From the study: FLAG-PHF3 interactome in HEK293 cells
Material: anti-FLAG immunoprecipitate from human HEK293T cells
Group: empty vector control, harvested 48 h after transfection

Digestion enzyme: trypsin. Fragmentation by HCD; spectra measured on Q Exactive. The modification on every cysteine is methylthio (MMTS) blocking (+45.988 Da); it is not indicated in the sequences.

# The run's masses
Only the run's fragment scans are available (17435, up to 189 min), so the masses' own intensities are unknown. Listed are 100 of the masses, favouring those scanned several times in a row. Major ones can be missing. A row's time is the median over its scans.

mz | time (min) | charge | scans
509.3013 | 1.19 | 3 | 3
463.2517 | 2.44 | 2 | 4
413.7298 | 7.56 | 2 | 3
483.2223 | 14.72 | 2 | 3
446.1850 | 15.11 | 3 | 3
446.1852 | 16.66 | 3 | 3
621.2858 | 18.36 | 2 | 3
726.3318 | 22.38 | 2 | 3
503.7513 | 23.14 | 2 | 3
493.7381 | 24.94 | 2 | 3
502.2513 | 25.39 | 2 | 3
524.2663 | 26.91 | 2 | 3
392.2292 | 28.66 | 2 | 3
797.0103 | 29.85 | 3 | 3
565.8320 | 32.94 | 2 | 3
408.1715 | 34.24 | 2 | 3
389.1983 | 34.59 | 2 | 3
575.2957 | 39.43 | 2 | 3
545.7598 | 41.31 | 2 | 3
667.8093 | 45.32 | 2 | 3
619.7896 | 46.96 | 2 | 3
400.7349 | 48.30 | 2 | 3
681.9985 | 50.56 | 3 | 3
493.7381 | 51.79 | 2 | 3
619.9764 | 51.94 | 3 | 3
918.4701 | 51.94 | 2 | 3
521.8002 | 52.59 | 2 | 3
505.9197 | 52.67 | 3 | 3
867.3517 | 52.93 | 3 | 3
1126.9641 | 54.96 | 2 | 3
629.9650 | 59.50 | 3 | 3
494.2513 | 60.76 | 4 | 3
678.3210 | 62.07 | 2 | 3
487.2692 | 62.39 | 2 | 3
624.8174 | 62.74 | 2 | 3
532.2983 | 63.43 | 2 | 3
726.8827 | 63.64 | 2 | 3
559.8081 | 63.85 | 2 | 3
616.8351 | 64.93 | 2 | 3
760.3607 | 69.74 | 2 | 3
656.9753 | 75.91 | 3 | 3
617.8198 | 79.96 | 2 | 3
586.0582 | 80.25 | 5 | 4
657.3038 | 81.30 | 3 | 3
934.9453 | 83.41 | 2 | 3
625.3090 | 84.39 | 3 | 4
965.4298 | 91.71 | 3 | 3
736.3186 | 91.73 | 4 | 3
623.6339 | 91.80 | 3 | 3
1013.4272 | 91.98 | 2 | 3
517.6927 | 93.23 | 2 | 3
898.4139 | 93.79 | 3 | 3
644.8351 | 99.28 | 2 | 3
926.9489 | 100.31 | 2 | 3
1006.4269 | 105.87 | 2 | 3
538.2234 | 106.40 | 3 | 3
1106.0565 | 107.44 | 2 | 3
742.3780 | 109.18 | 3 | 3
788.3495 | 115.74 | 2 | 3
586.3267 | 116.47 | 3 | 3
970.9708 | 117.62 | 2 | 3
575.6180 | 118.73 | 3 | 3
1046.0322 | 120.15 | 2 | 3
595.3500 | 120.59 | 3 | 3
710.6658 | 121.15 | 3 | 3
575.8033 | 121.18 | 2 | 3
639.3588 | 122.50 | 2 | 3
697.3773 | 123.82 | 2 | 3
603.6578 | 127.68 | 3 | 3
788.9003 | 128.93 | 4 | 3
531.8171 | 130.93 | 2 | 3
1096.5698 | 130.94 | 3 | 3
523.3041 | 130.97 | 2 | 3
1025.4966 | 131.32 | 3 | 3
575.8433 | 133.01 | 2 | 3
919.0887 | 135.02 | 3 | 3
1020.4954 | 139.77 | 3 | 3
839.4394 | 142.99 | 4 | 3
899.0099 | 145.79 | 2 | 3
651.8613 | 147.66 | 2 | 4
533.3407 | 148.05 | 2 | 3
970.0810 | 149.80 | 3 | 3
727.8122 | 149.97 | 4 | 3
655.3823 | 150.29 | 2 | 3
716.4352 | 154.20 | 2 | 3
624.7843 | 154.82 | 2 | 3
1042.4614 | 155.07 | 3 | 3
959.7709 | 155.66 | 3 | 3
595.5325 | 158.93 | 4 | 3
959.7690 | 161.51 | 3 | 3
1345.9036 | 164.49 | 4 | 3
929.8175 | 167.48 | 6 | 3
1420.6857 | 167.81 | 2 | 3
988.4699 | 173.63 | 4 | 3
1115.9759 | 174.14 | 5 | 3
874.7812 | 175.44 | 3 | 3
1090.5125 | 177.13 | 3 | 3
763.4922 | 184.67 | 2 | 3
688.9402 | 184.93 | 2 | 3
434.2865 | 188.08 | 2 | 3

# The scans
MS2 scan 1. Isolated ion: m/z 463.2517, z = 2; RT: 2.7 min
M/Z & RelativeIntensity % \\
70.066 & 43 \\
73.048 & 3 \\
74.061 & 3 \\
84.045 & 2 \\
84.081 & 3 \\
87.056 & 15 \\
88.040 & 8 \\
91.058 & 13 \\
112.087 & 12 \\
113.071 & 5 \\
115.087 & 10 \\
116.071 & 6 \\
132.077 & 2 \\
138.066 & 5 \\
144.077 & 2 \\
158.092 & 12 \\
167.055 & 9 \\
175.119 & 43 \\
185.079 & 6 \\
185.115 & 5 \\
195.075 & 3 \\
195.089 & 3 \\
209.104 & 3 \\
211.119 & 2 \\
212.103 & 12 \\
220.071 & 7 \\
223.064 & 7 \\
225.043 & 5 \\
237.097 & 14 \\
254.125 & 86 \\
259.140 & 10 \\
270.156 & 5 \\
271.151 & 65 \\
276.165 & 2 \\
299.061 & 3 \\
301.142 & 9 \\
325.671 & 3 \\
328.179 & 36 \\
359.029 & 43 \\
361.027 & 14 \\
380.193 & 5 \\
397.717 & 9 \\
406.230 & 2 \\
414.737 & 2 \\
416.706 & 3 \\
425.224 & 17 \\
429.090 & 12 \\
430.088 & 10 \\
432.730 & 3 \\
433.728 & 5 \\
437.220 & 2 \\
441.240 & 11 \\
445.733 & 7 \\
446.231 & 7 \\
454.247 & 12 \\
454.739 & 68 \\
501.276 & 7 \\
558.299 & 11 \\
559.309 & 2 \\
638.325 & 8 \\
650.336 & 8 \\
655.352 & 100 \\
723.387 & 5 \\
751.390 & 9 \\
Best candidate: NRPGPQTR - almost certain
Protein: Protein arginine N-methyltransferase 5 (PRMT5, O14744)
Annotated peaks: Imm-P at 70.066, Imm-T at 74.061, Imm-Q-NH3 at 84.045, a1 at 87.056, Imm-R-NH3 at 112.087, y1-NH3 at 158.092, y1 at 175.119, b2-NH3 at 254.125, y2-NH3 at 259.140, b2 at 271.151, y2 at 276.165, b6(2+) at 325.671, y6(2+) at 328.179, int PGPQ at 380.193, y7-NH3(2+) at 397.717, y7(2+) at 406.230, b4 at 425.224, prec-H2O(2+) at 454.247, prec-NH3(2+) at 454.739, y4 at 501.276, y5 at 558.299, y6-NH3 at 638.325, b6 at 650.336, y6 at 655.352, a7 at 723.387, b7 at 751.390

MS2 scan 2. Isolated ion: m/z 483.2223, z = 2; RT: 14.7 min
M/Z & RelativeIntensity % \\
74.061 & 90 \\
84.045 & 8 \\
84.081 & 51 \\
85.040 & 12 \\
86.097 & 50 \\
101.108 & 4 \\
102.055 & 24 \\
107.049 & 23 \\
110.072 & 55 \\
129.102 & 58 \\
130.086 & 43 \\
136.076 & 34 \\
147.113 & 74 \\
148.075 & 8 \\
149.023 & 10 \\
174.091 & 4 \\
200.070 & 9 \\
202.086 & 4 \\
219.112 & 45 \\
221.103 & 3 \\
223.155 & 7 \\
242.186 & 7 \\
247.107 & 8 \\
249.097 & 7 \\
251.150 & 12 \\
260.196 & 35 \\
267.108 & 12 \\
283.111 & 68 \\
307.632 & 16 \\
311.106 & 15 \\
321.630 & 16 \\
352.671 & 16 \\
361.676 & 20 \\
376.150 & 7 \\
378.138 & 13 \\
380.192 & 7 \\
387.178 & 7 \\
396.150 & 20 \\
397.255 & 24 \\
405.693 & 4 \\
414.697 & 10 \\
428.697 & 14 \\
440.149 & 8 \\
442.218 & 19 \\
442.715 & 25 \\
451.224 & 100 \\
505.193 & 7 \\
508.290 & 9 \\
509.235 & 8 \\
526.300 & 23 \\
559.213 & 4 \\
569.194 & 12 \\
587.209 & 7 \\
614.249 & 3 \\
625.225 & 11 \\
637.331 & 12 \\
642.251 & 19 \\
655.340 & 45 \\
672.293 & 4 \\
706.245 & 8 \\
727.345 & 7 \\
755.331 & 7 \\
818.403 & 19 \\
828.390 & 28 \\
Best candidate: M[Oxidation]YEEHLK - almost certain
Protein: Enhancer of rudimentary homolog (ERH, P84090)
Annotated peaks: Imm-E-H2O at 84.045, Imm-K-NH3 at 84.081, Imm-L/I at 86.097, Imm-K at 101.108, Imm-E at 102.055, Imm-H at 110.072, y1-H2O at 129.102, y1-NH3 at 130.086, Imm-Y at 136.076, y1 at 147.113, y2-H2O at 242.186, b2-CH4SO at 247.107, y2 at 260.196, a2 at 283.111, b2 at 311.106, b3-CH4SO at 376.150, int EEH-H2O at 378.138, int EHL at 380.192, int EEH at 396.150, y3 at 397.255, b3 at 440.149, prec-CH4SO(2+) at 451.224, b4-CH4SO at 505.193, y4-H2O at 508.290, int EEHL at 509.235, y4 at 526.300, int YEEH at 559.213, b4 at 569.194, y5-H2O at 637.331, b5-CH4SO at 642.251, y5 at 655.340, b5 at 706.245, b6-CH4SO at 755.331, y6 at 818.403

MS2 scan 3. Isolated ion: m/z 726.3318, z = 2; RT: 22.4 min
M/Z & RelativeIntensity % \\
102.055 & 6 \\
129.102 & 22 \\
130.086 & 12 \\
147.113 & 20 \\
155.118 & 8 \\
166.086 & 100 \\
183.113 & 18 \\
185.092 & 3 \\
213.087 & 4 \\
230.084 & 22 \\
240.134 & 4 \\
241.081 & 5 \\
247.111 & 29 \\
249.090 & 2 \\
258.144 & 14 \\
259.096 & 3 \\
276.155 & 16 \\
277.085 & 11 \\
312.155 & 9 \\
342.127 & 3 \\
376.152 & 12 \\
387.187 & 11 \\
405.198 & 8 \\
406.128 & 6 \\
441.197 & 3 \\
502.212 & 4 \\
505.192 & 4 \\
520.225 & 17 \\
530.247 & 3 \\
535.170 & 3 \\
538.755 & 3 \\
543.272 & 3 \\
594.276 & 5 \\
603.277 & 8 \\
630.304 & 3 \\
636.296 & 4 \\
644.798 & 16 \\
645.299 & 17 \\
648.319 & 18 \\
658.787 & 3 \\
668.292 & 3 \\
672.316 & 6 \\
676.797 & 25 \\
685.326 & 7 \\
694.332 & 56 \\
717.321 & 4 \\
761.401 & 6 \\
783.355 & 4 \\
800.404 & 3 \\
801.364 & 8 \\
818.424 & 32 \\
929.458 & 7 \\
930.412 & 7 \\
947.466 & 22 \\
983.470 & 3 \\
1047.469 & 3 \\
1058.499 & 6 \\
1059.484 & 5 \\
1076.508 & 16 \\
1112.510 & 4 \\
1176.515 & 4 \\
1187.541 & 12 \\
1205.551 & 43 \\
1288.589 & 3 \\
Best candidate: VM[Oxidation]EEEGLKDEEK - almost certain
Protein: Serine/threonine-protein kinase 38 (STK38, Q15208)
Annotated peaks: Imm-E at 102.055, y1-H2O at 129.102, y1-NH3 at 130.086, y1 at 147.113, b2-CH4SO at 183.113, b2 at 247.111, int M[Oxidation]E-CO at 249.090, y2-H2O at 258.144, y2 at 276.155, int M[Oxidation]E at 277.085, b3-CH4SO at 312.155, b3 at 376.152, y3-H2O at 387.187, y3 at 405.198, int M[Oxidation]EE at 406.128, b4-CH4SO at 441.197, y4-H2O at 502.212, b4 at 505.192, y4 at 520.225, y9-NH3(2+) at 530.247, int M[Oxidation]EEE at 535.170, y9(2+) at 538.755, y10-H2O(2+) at 594.276, y10(2+) at 603.277, y5-H2O at 630.304, y11-CH4SO(2+) at 644.798, y11-CH4SO(2+)+i at 645.299, y5 at 648.319, y11(2+) at 676.797, prec-CH4SO(2+) at 694.332, prec-H2O(2+) at 717.321, y6 at 761.401, y7 at 818.424, y8-H2O at 929.458, y8 at 947.466, b9-CH4SO at 983.470, b9 at 1047.469, y9-H2O at 1058.499, y9-NH3 at 1059.484, y9 at 1076.508, b10-CH4SO at 1112.510, b10 at 1176.515, y10-H2O at 1187.541, y10 at 1205.551, y11-CH4SO at 1288.589

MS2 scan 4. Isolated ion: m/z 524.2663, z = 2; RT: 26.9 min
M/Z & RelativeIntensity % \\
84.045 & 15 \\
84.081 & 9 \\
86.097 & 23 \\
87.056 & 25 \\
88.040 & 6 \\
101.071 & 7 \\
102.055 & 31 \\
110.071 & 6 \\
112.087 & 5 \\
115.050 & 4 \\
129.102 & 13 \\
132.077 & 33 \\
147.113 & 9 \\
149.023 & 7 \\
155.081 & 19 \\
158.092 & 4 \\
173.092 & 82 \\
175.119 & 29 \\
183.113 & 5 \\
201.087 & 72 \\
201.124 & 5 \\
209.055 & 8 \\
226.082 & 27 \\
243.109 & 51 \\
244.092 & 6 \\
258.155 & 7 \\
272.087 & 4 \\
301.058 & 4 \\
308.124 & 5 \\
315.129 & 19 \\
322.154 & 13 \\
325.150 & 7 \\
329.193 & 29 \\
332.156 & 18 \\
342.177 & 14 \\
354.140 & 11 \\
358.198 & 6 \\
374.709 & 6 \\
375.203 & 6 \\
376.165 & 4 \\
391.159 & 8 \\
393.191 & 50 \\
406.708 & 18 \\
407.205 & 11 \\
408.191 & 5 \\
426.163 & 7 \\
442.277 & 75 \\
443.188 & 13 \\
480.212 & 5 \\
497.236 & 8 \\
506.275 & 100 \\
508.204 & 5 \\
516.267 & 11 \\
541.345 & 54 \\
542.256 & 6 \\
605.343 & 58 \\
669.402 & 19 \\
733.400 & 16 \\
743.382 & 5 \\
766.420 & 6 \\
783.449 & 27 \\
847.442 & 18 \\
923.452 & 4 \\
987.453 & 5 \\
Best candidate: AENQVLAM[Oxidation]R - almost certain
Protein: B-cell receptor-associated protein 31 (BCAP31, P51572)
Annotated peaks: Imm-E-H2O at 84.045, Imm-L/I at 86.097, Imm-N at 87.056, Imm-Q at 101.071, Imm-E at 102.055, Imm-R-NH3 at 112.087, y1-NH3 at 158.092, a2 at 173.092, y1 at 175.119, b2 at 201.087, int EN-H2O at 226.082, int NQ at 243.109, int EN at 244.092, y2-CH4SO at 258.155, b3 at 315.129, y2 at 322.154, y3-CH4SO at 329.193, int NQV at 342.177, y3-NH3 at 376.165, y3 at 393.191, b4-NH3 at 426.163, y4-CH4SO at 442.277, b4 at 443.188, y4 at 506.275, y5-CH4SO at 541.345, b5 at 542.256, y5 at 605.343, y6-CH4SO at 669.402, y6 at 733.400, y7-CH4SO at 783.449, y7 at 847.442

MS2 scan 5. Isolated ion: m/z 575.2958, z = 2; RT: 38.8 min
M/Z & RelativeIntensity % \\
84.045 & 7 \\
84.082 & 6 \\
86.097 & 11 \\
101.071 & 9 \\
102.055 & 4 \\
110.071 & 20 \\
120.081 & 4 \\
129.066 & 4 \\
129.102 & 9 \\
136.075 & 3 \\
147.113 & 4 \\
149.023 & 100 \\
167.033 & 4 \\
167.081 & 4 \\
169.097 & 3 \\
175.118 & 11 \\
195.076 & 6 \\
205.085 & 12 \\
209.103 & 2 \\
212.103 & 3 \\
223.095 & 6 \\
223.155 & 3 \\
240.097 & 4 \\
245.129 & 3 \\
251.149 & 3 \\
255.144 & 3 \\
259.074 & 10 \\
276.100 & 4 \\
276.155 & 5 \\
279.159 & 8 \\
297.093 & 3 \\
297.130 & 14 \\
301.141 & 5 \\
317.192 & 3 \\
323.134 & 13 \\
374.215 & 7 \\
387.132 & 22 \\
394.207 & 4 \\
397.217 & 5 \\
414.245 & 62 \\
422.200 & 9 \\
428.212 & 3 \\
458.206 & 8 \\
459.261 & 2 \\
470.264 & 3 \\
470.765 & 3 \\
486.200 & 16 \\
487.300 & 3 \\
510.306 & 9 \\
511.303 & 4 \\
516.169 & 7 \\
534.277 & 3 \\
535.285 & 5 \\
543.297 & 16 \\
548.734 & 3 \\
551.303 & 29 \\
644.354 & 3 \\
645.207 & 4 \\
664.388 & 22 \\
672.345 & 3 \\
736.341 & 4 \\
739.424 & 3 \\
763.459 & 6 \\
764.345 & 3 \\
Best candidate: [Gln->pyro-Glu]-QM[Oxidation]QVLHPAAR - almost certain
Protein: T-complex protein 1 subunit delta (CCT4, P50991)
Annotated peaks: a1 at 84.045, Imm-L/I at 86.097, Imm-Q at 101.071, Imm-H at 110.071, int PA at 169.097, y1 at 175.118, b2-CH4SO at 195.076, int LH-CO at 223.155, int LH at 251.149, b2 at 259.074, int M[Oxidation]Q at 276.100, y5(2+) at 276.155, y3 at 317.192, b3-CH4SO at 323.134, b3 at 387.132, y4-NH3 at 397.217, y4 at 414.245, b4-CH4SO at 422.200, a4 at 458.206, b4 at 486.200, y5-NH3 at 534.277, b5-CH4SO at 535.285, prec-CH4SO(2+) at 543.297, y5 at 551.303, y6 at 664.388, b6-CH4SO at 672.345, b6 at 736.341, y7 at 763.459

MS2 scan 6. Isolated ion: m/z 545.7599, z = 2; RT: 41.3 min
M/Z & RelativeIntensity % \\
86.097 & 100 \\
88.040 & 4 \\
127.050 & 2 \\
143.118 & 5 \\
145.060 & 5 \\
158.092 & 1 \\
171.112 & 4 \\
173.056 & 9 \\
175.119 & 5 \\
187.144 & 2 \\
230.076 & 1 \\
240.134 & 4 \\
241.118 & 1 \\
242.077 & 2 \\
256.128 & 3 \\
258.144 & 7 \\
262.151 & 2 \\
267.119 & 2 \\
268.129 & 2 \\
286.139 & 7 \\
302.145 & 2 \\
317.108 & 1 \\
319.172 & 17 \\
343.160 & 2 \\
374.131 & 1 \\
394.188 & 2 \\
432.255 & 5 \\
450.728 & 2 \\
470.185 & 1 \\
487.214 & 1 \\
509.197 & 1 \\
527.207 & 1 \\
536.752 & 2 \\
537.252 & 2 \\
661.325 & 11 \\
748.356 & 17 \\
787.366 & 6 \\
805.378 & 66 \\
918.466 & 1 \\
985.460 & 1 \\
Best candidate: DGLGSDNIGSR - almost certain
Protein: RNA-binding protein 10 (RBM10, P98175)
Annotated peaks: Imm-L/I at 86.097, a1 at 88.040, int GL-CO at 143.118, a2 at 145.060, y1-NH3 at 158.092, int GL at 171.112, b2 at 173.056, y1 at 175.119, int DN at 230.076, a3 at 258.144, y2 at 262.151, b3-H2O at 268.129, b3 at 286.139, y3-NH3 at 302.145, int SDN at 317.108, y3 at 319.172, b4 at 343.160, int GSDN at 374.131, y8-H2O(2+) at 394.188, y4 at 432.255, y9-H2O(2+) at 450.728, b6-H2O at 527.207, prec-H2O(2+) at 536.752, prec-H2O(2+)+i at 537.252, y6 at 661.325, y7 at 748.356, y8-H2O at 787.366, y8 at 805.378, y9 at 918.466

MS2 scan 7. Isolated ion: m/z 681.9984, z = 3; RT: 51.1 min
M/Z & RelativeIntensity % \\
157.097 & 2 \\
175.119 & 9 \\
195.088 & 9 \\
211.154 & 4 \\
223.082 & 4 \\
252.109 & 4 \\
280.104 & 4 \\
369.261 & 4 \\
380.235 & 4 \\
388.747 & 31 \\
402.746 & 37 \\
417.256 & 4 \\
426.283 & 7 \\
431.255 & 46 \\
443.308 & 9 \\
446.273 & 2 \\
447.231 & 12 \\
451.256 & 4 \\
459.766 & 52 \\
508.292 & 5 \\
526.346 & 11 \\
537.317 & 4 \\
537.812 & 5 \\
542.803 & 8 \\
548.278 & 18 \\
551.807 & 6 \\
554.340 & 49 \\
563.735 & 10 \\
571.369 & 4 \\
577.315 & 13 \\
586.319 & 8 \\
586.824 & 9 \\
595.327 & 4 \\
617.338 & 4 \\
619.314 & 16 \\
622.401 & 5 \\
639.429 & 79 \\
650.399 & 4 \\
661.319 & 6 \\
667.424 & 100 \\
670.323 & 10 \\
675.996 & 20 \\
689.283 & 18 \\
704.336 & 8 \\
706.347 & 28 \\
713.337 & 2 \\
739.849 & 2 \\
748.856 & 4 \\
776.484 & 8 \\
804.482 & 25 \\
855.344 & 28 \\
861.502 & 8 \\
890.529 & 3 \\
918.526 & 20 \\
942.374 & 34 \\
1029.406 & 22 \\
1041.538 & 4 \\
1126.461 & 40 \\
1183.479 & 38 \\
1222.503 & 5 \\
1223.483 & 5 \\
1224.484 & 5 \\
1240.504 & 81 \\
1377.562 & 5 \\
Best candidate: RVLGQLHGGPSSCSATGTNR - almost certain
Protein: Protease 1 (P15636, Achromobacter lyticus), a common contaminant
Annotated peaks: y1 at 175.119, int HG at 195.088, int HGG at 252.109, b3 at 369.261, b7(2+) at 402.746, b4 at 426.283, b8(2+) at 431.255, y4 at 447.231, b9-NH3(2+) at 451.256, b9(2+) at 459.766, b10(2+) at 508.292, a5 at 526.346, b5-NH3 at 537.317, b11-H2O(2+) at 542.803, y5 at 548.278, b11(2+) at 551.807, b5 at 554.340, y11(2+) at 563.735, b12-H2O(2+) at 586.319, b12-H2O(2+)+i at 586.824, b12(2+) at 595.327, y6 at 619.314, a6 at 639.429, b6-NH3 at 650.399, b6 at 667.424, prec-H2O(3+) at 675.996, y14(2+) at 689.283, b14-H2O(2+) at 704.336, y7 at 706.347, b14(2+) at 713.337, b15-H2O(2+) at 739.849, b15(2+) at 748.856, a7 at 776.484, b7 at 804.482, y8 at 855.344, b8 at 861.502, a9 at 890.529, b9 at 918.526, y9 at 942.374, y10 at 1029.406, y11 at 1126.461, y12 at 1183.479, y13-H2O at 1222.503, y13-NH3 at 1223.483, y13-NH3+i at 1224.484, y13 at 1240.504, y14 at 1377.562

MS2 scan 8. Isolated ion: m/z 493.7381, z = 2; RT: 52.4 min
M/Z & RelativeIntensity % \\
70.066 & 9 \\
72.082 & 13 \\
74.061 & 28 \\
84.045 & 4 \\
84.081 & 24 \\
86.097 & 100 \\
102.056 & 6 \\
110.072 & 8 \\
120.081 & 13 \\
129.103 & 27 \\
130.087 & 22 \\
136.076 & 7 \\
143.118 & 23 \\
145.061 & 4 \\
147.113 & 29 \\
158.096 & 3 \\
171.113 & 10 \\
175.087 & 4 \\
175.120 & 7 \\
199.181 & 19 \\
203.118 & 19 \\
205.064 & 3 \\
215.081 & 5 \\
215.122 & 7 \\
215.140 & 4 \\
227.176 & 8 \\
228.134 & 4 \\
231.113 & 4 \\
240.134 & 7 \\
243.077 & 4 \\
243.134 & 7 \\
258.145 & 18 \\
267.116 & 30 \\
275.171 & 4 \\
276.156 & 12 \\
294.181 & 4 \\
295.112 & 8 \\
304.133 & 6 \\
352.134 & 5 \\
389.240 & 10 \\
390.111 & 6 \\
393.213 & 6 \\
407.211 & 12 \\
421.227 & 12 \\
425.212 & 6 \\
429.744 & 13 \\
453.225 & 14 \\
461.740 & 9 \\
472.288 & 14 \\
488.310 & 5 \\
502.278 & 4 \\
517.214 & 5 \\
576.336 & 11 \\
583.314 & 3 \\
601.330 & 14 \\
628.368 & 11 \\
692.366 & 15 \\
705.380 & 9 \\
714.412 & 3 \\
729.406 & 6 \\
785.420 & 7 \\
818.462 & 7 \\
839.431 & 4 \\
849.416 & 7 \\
Best candidate: M[Oxidation]FGM[Oxidation]VLEK - almost certain
Protein: Exportin-2 (CSE1L, P55060)
Annotated peaks: Imm-V at 72.082, Imm-E-H2O at 84.045, Imm-K-NH3 at 84.081, Imm-L/I at 86.097, Imm-E at 102.056, Imm-F at 120.081, y1-H2O at 129.103, y1-NH3 at 130.087, y1 at 147.113, b2-CH4SO at 231.113, y2-H2O at 258.145, a2 at 267.116, y2 at 276.156, b2 at 295.112, int GM[Oxidation]V at 304.133, b3 at 352.134, y3 at 389.240, prec-CH4SO(2+) at 461.740, y4 at 488.310, y6-CH4SO at 628.368, y6 at 692.366, y7 at 839.431

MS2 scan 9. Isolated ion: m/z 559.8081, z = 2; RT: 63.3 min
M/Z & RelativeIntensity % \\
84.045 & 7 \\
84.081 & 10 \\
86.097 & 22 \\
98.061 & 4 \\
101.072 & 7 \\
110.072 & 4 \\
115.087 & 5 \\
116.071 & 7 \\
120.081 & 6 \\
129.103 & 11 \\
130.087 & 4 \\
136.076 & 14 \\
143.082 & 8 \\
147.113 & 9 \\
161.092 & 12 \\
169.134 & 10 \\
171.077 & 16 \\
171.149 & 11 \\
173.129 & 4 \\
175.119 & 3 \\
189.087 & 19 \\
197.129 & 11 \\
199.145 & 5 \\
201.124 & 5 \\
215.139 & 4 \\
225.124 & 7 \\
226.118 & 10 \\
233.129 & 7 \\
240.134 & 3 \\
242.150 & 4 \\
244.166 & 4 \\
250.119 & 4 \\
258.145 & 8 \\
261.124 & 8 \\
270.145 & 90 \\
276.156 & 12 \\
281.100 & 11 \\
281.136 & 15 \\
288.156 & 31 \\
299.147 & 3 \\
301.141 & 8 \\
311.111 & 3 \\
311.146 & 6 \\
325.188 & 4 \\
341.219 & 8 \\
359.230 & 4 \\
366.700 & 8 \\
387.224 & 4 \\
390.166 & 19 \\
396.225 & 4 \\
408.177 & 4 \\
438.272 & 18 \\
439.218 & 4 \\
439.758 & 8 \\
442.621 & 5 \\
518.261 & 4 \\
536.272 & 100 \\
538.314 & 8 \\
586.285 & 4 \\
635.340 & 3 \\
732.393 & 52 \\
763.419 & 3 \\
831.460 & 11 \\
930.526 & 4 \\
Best candidate: STVVPVPYEK - almost certain
Protein: General transcription factor II-I (GTF2I, P78347)
Annotated peaks: Imm-E-H2O at 84.045, Imm-K-NH3 at 84.081, y1-H2O at 129.103, y1-NH3 at 130.087, Imm-Y at 136.076, y1 at 147.113, a2 at 161.092, int VP-CO at 169.134, b2-H2O at 171.077, int VV-CO at 171.149, int TV-CO at 173.129, b2 at 189.087, int VP at 197.129, int VV at 199.145, int TV at 201.124, int PY-CO at 233.129, y2-H2O at 258.145, int PY at 261.124, b3-H2O at 270.145, y2 at 276.156, b3 at 288.156, a4 at 359.230, y6(2+) at 366.700, b4 at 387.224, int PYE at 390.166, y3 at 439.218, y4-H2O at 518.261, y4 at 536.272, int PVPYE at 586.285, y5 at 635.340, y6 at 732.393, y7 at 831.460, y8 at 930.526

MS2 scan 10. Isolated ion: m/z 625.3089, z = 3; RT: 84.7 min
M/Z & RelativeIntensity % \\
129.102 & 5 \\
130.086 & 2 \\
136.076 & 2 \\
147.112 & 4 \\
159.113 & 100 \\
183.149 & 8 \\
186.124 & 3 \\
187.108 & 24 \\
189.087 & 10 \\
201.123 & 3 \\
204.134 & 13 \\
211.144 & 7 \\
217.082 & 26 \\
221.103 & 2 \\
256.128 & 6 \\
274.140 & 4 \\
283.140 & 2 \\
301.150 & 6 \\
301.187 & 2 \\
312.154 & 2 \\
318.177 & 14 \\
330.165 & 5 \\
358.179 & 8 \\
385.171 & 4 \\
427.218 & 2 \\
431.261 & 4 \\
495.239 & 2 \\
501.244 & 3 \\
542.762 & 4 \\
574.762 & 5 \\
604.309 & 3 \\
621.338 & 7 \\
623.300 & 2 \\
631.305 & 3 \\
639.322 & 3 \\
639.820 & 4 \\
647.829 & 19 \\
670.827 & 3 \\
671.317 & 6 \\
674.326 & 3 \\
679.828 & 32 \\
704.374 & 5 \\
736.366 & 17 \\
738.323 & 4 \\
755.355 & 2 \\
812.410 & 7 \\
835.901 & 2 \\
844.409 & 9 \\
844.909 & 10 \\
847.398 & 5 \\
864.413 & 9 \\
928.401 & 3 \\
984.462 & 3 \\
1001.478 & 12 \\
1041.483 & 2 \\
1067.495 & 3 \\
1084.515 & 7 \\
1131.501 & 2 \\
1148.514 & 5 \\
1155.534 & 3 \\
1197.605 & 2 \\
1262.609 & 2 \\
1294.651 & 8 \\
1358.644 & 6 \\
Best candidate: SVSELPIM[Oxidation]HQDW[Trp->Kynurenin]LNGK - highly likely
Annotated peaks: y1-H2O at 129.102, y1-NH3 at 130.086, y1 at 147.112, a2 at 159.113, int LP-CO at 183.149, y2-H2O at 186.124, b2 at 187.108, int SE-CO at 189.087, y2 at 204.134, int LP at 211.144, int SE at 217.082, b3-H2O at 256.128, b3 at 274.140, y3-NH3 at 301.150, int SEL-H2O at 312.154, y3 at 318.177, int SEL at 330.165, int PIM[Oxidation] at 358.179, b4-H2O at 385.171, int SELP at 427.218, y4 at 431.261, int PIM[Oxidation]H at 495.239, y8(2+) at 501.244, y9-CH4SO(2+) at 542.762, y9(2+) at 574.762, y5-NH3 at 604.309, y5 at 621.338, int PIM[Oxidation]HQ at 623.300, y10(2+) at 631.305, y11-CH4SO(2+) at 647.829, y11-H2O(2+) at 670.827, y11-NH3(2+) at 671.317, y11(2+) at 679.828, y6 at 736.366, int PIM[Oxidation]HQD at 738.323, y14-CH4SO(2+) at 812.410, b14(2+) at 835.901, y14(2+) at 844.409, y14(2+)+i at 844.909, y7-NH3 at 847.398, y7 at 864.413, y8-NH3 at 984.462, y8 at 1001.478, y9-CH4SO at 1084.515, y9-NH3 at 1131.501, y9 at 1148.514, y10-CH4SO at 1197.605, y11-CH4SO at 1294.651, y11 at 1358.644

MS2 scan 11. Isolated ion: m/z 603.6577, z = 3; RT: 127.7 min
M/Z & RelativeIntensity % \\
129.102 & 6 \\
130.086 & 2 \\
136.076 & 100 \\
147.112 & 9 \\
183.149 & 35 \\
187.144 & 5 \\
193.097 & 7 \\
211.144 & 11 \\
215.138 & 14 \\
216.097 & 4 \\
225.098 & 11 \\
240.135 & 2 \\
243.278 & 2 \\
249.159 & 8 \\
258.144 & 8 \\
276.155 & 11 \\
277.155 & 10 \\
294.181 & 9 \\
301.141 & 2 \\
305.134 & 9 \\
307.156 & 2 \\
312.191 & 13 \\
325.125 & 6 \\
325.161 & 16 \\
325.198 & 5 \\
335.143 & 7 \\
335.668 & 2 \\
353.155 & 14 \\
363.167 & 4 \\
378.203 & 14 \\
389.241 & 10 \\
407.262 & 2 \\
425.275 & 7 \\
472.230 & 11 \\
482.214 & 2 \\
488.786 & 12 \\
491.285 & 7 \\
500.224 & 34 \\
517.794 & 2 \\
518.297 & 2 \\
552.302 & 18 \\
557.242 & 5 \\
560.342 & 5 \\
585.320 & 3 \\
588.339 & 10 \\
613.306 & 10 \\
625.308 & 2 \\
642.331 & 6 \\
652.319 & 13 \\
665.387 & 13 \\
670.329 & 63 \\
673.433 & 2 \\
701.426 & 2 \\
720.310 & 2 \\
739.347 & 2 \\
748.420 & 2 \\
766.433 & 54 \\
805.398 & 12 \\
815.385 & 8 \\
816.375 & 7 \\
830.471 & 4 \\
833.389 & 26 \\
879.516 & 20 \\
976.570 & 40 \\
Best candidate: HSQFIGYPITLYLEK - more likely than not; alternatively HSQFLGYPITLYLEK - less likely
Mass alone cannot separate the I and L versions.
Protein: Heat shock protein HSP 90-beta (HSP90AB1, P08238) (or a close relative)
Annotated peaks, assuming the first: y1-H2O at 129.102, y1-NH3 at 130.086, Imm-Y at 136.076, y1 at 147.112, int PI-CO at 183.149, int IT-CO at 187.144, int PI at 211.144, int IT at 215.138, int SQ at 216.097, b2 at 225.098, int LY-CO at 249.159, y2-H2O at 258.144, y2 at 276.155, int LY at 277.155, int PIT-H2O at 294.181, b5(2+) at 307.156, int PIT at 312.191, a3 at 325.161, b3-H2O at 335.143, b6(2+) at 335.668, b3 at 353.155, int SQF at 363.167, int TLY at 378.203, y3 at 389.241, int PITL at 425.275, a4 at 472.230, b4-H2O at 482.214, y8(2+) at 488.786, int ITLY at 491.285, b4 at 500.224, y4 at 552.302, int PITLY at 588.339, b5 at 613.306, a6 at 642.331, b6-H2O at 652.319, y5 at 665.387, b6 at 670.329, int PITLYL at 701.426, y6-H2O at 748.420, y6 at 766.433, a7 at 805.398, b7-H2O at 815.385, b7 at 833.389, y7 at 879.516, y8 at 976.570

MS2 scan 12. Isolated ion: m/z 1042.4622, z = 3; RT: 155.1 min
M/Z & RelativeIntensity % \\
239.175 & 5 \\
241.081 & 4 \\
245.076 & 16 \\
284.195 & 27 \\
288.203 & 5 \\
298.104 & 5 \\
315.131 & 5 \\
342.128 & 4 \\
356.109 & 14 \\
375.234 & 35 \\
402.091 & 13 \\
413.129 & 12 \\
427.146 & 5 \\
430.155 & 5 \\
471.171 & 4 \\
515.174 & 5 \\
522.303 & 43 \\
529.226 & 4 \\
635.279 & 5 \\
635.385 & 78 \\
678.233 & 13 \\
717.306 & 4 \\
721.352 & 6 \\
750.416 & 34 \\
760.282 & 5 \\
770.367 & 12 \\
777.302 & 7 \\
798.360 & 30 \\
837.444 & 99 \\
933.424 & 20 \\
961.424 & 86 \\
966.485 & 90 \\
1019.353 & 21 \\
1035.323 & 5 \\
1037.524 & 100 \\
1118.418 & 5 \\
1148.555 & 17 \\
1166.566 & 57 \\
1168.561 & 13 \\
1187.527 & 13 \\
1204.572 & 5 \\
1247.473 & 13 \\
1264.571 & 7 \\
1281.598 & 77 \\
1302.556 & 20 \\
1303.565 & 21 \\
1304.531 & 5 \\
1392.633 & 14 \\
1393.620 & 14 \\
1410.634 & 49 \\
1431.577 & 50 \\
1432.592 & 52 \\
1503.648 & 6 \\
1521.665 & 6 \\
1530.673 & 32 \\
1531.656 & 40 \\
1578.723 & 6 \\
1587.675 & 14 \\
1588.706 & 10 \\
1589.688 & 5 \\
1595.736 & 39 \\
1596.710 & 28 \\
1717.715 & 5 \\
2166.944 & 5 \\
Best candidate: ALVLDCHYPEDEVGQEDEAESDIFSIR - almost certain
Protein: Complement component 1 Q subcomponent-binding protein, mitochondrial (C1QBP, Q07021)
Annotated peaks: int ED at 245.076, b3 at 284.195, y2 at 288.203, int GQE at 315.131, int PED at 342.128, y3 at 375.234, int DCH at 402.091, int GQED at 430.155, int PEDE at 471.171, int LDCH at 515.174, y4 at 522.303, y5 at 635.385, y6 at 750.416, a7 at 770.367, b7 at 798.360, y7 at 837.444, a8 at 933.424, b8 at 961.424, y8 at 966.485, y9 at 1037.524, y10-H2O at 1148.555, y10 at 1166.566, b10 at 1187.527, y11-NH3 at 1264.571, y11 at 1281.598, b11 at 1302.556, b11+i at 1303.565, y12-H2O at 1392.633, y12-NH3 at 1393.620, y12 at 1410.634, b12 at 1431.577, b12+i at 1432.592, y13-NH3 at 1521.665, b13 at 1530.673, b14 at 1587.675

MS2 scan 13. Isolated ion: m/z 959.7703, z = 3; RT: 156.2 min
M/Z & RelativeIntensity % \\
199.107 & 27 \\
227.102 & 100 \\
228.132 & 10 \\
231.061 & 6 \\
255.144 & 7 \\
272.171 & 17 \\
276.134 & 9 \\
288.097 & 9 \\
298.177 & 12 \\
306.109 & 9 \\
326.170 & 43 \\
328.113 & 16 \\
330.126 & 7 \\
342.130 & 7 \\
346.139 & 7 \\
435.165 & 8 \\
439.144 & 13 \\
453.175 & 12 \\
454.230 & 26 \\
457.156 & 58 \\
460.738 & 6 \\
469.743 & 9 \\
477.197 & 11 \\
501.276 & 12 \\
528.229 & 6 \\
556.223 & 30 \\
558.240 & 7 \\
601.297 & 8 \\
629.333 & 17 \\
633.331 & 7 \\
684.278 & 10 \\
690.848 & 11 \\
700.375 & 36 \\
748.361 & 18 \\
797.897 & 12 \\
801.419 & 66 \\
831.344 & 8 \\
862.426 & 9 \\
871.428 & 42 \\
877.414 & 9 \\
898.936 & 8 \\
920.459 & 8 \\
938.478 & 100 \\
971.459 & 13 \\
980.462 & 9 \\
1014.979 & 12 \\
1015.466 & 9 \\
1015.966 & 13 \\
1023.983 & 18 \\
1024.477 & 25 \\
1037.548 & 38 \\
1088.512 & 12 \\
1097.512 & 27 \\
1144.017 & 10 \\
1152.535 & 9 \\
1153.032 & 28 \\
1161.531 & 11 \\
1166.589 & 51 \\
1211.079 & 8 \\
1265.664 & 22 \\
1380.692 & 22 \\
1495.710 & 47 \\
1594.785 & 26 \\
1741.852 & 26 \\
Best candidate: DDPEVQFSW[Dioxidation]FVDDVEVHTAQTQPR - highly likely
Annotated peaks: int PE-CO at 199.107, int PE at 227.102, int VQ at 228.132, b2 at 231.061, y2-NH3 at 255.144, y2 at 272.171, int QF at 276.134, int SW[Dioxidation]-H2O at 288.097, int SW[Dioxidation] at 306.109, int PEV at 326.170, b3 at 328.113, int VDD at 330.126, int DPE at 342.130, int FSW[Dioxidation]-H2O at 435.165, b4-H2O at 439.144, int FSW[Dioxidation] at 453.175, int PEVQ at 454.230, b4 at 457.156, y8-H2O(2+) at 460.738, y8(2+) at 469.743, int FVDD at 477.197, y4 at 501.276, a5 at 528.229, b5 at 556.223, int PEVQF at 601.297, y5 at 629.333, y11(2+) at 633.331, b6 at 684.278, y12(2+) at 690.848, y6 at 700.375, y13(2+) at 748.361, y14(2+) at 797.897, y7 at 801.419, b7 at 831.344, y15-H2O(2+) at 862.426, y15(2+) at 871.428, y8-H2O at 920.459, y8 at 938.478, y16-H2O(2+) at 971.459, y16(2+) at 980.462, y17-H2O(2+) at 1014.979, y17-NH3(2+) at 1015.466, y17-NH3(2+)+i at 1015.966, y17(2+) at 1023.983, y17(2+)+i at 1024.477, y9 at 1037.548, y18-H2O(2+) at 1088.512, y18(2+) at 1097.512, y19-H2O(2+) at 1152.535, y19-NH3(2+) at 1153.032, y19(2+) at 1161.531, y10 at 1166.589, y20(2+) at 1211.079, y11 at 1265.664, y12 at 1380.692, y13 at 1495.710, y14 at 1594.785, y15 at 1741.852

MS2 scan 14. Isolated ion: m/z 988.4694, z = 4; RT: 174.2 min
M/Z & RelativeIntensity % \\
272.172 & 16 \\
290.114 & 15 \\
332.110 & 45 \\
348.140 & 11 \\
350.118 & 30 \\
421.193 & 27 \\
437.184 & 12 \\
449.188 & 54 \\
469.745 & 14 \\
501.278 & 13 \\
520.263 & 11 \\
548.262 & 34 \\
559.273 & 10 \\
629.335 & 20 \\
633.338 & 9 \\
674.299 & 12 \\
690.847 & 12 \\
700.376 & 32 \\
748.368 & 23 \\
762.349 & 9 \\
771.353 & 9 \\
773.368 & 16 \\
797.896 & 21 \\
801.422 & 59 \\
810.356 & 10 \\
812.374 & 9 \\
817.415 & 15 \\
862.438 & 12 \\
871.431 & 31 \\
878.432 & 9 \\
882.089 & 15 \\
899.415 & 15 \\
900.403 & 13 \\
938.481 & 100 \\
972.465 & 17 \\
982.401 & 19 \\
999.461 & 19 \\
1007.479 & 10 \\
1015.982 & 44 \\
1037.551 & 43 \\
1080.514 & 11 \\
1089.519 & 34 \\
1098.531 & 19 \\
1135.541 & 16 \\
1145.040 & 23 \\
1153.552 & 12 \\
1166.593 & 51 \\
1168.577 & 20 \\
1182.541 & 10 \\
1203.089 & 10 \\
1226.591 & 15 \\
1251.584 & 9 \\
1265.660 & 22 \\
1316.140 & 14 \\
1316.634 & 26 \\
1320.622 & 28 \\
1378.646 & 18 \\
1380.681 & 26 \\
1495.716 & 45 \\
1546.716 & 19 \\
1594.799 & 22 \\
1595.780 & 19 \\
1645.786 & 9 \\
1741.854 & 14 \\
Against scan 13, the neutral mass is about 1073.56 Da heavier. Shared peaks include scan 13's y12, y12(2+), y13, y13(2+), y14, y14(2+), y15 and y15(2+).
Best candidate: VTCVVVDISKDDPEVQFSW[Oxidation]FVDDVEVHTAQTQPR - highly likely
Annotated peaks: y2 at 272.172, int SW[Oxidation] at 290.114, b3-H2O at 332.110, int CVV at 348.140, b3 at 350.118, a4 at 421.193, int FSW[Oxidation] at 437.184, b4 at 449.188, y8(2+) at 469.745, y4 at 501.278, a5 at 520.263, b5 at 548.262, y5 at 629.335, y11(2+) at 633.338, y12(2+) at 690.847, y6 at 700.376, y13(2+) at 748.368, b7 at 762.349, y14(2+) at 797.896, y7 at 801.422, y15(2+) at 871.431, y8 at 938.481, y16(2+) at 972.465, y17-NH3(2+) at 1007.479, y17(2+) at 1015.982, y9 at 1037.551, y18-H2O(2+) at 1080.514, y18(2+) at 1089.519, y19-NH3(2+) at 1145.040, y19(2+) at 1153.552, y10 at 1166.593, y20(2+) at 1203.089, y11 at 1265.660, y22(2+) at 1316.140, y22(2+)+i at 1316.634, b12 at 1320.622, y12 at 1380.681, y13 at 1495.716, b14 at 1546.716, y14 at 1594.799, b15 at 1645.786, y15 at 1741.854

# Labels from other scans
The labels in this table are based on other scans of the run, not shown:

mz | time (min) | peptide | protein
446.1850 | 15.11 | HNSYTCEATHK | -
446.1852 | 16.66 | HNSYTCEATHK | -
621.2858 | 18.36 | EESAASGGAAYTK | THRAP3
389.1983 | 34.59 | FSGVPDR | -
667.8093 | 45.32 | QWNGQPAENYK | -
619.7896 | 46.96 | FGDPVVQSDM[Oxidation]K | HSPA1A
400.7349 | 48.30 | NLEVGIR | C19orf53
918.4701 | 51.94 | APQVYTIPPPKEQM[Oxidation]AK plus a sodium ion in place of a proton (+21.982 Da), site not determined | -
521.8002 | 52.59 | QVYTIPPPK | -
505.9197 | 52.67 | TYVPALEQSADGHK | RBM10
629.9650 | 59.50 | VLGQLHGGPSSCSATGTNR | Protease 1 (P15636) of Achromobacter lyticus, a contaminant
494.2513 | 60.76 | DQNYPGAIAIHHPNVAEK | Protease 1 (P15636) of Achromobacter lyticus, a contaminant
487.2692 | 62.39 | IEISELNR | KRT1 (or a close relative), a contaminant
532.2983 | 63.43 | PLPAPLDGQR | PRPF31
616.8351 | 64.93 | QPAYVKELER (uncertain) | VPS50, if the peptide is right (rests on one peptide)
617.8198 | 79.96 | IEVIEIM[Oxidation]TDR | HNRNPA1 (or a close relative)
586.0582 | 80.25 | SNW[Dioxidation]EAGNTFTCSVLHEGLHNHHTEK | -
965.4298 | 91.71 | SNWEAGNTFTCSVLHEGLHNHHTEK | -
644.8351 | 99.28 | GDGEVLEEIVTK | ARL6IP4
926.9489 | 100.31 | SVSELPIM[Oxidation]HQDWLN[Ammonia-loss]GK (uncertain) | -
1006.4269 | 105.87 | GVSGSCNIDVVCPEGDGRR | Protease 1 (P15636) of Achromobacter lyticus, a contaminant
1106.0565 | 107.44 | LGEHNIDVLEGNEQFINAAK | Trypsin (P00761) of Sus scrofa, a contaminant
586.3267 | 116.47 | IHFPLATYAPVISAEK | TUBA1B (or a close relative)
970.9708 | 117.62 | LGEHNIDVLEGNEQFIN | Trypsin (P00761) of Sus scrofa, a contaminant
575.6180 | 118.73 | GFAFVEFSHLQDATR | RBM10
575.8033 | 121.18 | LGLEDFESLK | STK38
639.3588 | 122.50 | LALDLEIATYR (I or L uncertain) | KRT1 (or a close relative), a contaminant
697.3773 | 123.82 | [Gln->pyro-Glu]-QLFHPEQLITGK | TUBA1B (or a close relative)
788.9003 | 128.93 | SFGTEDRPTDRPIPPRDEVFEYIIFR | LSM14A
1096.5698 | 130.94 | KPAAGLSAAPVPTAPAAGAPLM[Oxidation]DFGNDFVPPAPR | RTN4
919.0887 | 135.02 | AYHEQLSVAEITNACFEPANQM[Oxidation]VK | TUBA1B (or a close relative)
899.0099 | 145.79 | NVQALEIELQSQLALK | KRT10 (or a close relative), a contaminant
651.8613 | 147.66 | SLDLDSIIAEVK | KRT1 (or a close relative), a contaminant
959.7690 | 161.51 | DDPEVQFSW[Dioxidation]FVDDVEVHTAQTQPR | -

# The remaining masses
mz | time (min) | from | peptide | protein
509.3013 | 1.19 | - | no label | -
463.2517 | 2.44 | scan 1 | NRPGPQTR | PRMT5
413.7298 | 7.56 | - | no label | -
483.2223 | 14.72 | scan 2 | M[Oxidation]YEEHLK | ERH
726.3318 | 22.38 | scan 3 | VM[Oxidation]EEEGLKDEEK | STK38
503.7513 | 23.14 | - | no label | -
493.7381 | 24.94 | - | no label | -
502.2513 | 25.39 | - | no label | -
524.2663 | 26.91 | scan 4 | AENQVLAM[Oxidation]R | BCAP31
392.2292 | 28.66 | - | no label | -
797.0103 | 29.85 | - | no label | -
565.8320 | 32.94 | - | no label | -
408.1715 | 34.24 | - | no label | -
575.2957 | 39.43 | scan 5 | [Gln->pyro-Glu]-QM[Oxidation]QVLHPAAR | CCT4
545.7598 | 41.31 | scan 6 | DGLGSDNIGSR | RBM10
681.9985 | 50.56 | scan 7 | RVLGQLHGGPSSCSATGTNR | Protease 1 (P15636) of Achromobacter lyticus, a contaminant
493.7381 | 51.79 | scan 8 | M[Oxidation]FGM[Oxidation]VLEK | CSE1L
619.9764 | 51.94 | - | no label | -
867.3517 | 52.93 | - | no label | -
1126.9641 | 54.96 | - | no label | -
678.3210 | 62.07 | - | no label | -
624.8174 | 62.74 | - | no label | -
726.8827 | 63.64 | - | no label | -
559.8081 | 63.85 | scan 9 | STVVPVPYEK | GTF2I
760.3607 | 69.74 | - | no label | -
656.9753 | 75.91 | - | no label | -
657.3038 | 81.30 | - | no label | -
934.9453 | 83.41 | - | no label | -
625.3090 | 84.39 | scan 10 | SVSELPIM[Oxidation]HQDW[Trp->Kynurenin]LNGK | -
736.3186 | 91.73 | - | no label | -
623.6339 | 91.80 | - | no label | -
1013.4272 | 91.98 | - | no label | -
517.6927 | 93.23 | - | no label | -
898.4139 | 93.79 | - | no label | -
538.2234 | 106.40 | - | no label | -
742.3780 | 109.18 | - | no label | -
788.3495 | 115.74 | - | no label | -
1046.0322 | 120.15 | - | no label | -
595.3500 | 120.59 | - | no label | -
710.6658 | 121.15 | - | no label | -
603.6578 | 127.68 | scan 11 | HSQFIGYPITLYLEK (I or L uncertain) | HSP90AB1 (or a close relative)
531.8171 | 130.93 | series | likely an ethoxylated polymer, in a series with steps of C2H4O | -
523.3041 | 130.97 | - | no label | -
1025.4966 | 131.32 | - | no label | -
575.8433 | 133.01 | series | likely an ethoxylated polymer, in a series with steps of C2H4O | -
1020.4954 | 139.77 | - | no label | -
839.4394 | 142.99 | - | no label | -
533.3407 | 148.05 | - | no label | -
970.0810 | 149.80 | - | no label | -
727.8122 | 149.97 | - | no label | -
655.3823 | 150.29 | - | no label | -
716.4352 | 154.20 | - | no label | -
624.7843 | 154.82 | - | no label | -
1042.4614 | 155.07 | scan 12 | ALVLDCHYPEDEVGQEDEAESDIFSIR | C1QBP
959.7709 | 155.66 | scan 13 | DDPEVQFSW[Dioxidation]FVDDVEVHTAQTQPR | -
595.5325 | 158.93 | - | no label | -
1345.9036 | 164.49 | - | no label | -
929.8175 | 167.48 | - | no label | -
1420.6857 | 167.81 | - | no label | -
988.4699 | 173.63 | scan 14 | VTCVVVDISKDDPEVQFSW[Oxidation]FVDDVEVHTAQTQPR | -
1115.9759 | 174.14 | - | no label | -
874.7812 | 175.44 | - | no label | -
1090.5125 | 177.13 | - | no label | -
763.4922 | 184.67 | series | likely an ethoxylated polymer, in a series with steps of C2H4O | -
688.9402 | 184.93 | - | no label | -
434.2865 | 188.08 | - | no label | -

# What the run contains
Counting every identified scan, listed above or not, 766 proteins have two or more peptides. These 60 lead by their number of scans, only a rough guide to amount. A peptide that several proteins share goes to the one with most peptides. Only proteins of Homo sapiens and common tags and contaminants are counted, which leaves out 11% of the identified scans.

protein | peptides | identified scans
Protease 1 (P15636, Achromobacter lyticus), a common contaminant | 35 | 187
Keratin, type II cytoskeletal 1 (KRT1, P04264), a common contaminant | 52 | 161
RNA-binding protein 10 (RBM10, P98175) | 44 | 145
Protein arginine N-methyltransferase 5 (PRMT5, O14744) | 38 | 144
Keratin, type I cytoskeletal 10 (KRT10, P13645), a common contaminant | 41 | 136
Eukaryotic translation initiation factor 4B (EIF4B, P23588) | 34 | 116
Tubulin beta chain (TUBB, P07437) | 23 | 100
Filamin-A (FLNA, P21333) | 67 | 90
Heat shock cognate 71 kDa protein (HSPA8, P11142) | 32 | 80
Trypsin (P00761, Sus scrofa), a common contaminant | 15 | 73
THO complex subunit 4 (ALYREF, Q86V81) | 17 | 72
Keratin, type II cytoskeletal 2 epidermal (KRT2, P35908), a common contaminant | 36 | 70
Keratin, type I cytoskeletal 9 (KRT9, P35527), a common contaminant | 26 | 68
Serine/threonine-protein kinase 38 (STK38, Q15208) | 22 | 64
Bcl-2-associated transcription factor 1 (BCLAF1, Q9NYF8) | 29 | 62
Kinesin-like protein KIF11 (KIF11, P52732) | 41 | 61
Thyroid hormone receptor-associated protein 3 (THRAP3, Q9Y2W1) | 33 | 61
Importin-8 (IPO8, O15397) | 28 | 59
Calnexin (CANX, P27824) | 22 | 59
Tubulin alpha-1B chain (TUBA1B, P68363) (or a close relative) | 21 | 54
Dolichyl-diphosphooligosaccharide--protein glycosyltransferase subunit 1 (RPN1, P04843) | 30 | 53
U4/U6 small nuclear ribonucleoprotein Prp31 (PRPF31, Q8WWY3) | 20 | 53
Methylosome protein WDR77 (WDR77, Q9BQA1) | 13 | 47
Sodium/potassium-transporting ATPase subunit alpha-1 (ATP1A1, P05023) | 28 | 45
OTU domain-containing protein 4 (OTUD4, Q01804) | 26 | 45
Heat shock 70 kDa protein 1A (HSPA1A, P0DMV8) | 21 | 45
Splicing factor 3B subunit 2 (SF3B2, Q13435) | 31 | 44
Elongation factor 1-alpha 1 (EEF1A1, P68104) (or a close relative) | 18 | 44
T-complex protein 1 subunit epsilon (CCT5, P48643) | 21 | 42
Splicing factor 3B subunit 1 (SF3B1, O75533) | 25 | 41
Calmodulin-regulated spectrin-associated protein 3 (CAMSAP3, Q9P1Y5) | 28 | 40
ATP synthase F(1) complex subunit alpha, mitochondrial (ATP5F1A, P25705) | 20 | 38
Large ribosomal subunit protein eL38 (RPL38, P63173) | 8 | 38
Rho-associated protein kinase 1 (ROCK1, Q13464) | 35 | 37
D-3-phosphoglycerate dehydrogenase (PHGDH, O43175) | 19 | 36
Lamin-B1 (LMNB1, P20700) | 27 | 35
General transcription factor II-I (GTF2I, P78347) | 26 | 35
ATP synthase F(1) complex subunit beta, mitochondrial (ATP5F1B, P06576) | 23 | 35
Cytoskeleton-associated protein 5 (CKAP5, Q14008) | 29 | 34
Spindlin interactor and repressor of chromatin-binding protein (SPINDOC, Q9BUA3) | 16 | 33
Spindlin-1 (SPIN1, Q9Y657) | 13 | 33
Exportin-2 (CSE1L, P55060) | 17 | 32
60 kDa heat shock protein, mitochondrial (HSPD1, P10809) | 22 | 31
ORC ubiquitin ligase 1 (OBI1, Q5W0B1) | 21 | 31
Polymerase delta-interacting protein 3 (POLDIP3, Q9BY77) | 20 | 31
RNA-binding protein FUS (FUS, P35637) | 13 | 31
Myosin-9 (MYH9, P35579) | 26 | 30
U4/U6.U5 tri-snRNP-associated protein 1 (SART1, O43290) | 26 | 30
Glycogen debranching enzyme (AGL, P35573) | 25 | 30
Sarcoplasmic/endoplasmic reticulum calcium ATPase 2 (ATP2A2, P16615) | 18 | 30
Non-POU domain-containing octamer-binding protein (NONO, Q15233) | 16 | 30
Structural maintenance of chromosomes protein 4 (SMC4, Q9NTJ3) | 25 | 29
Splicing factor, proline- and glutamine-rich (SFPQ, P23246) | 19 | 29
DNA-dependent protein kinase catalytic subunit (PRKDC, P78527) | 26 | 28
T-complex protein 1 subunit zeta (CCT6A, P40227) | 19 | 28
Bifunctional glutamate/proline--tRNA ligase (EPRS1, P07814) | 24 | 27
Heat shock protein HSP 90-beta (HSP90AB1, P08238) | 17 | 27
Serine/threonine-protein kinase 38-like (STK38L, Q9Y2H1) | 14 | 27
Heterogeneous nuclear ribonucleoprotein A1 (HNRNPA1, P09651) (or a close relative) | 13 | 27
Structural maintenance of chromosomes protein 2 (SMC2, O95347) | 23 | 26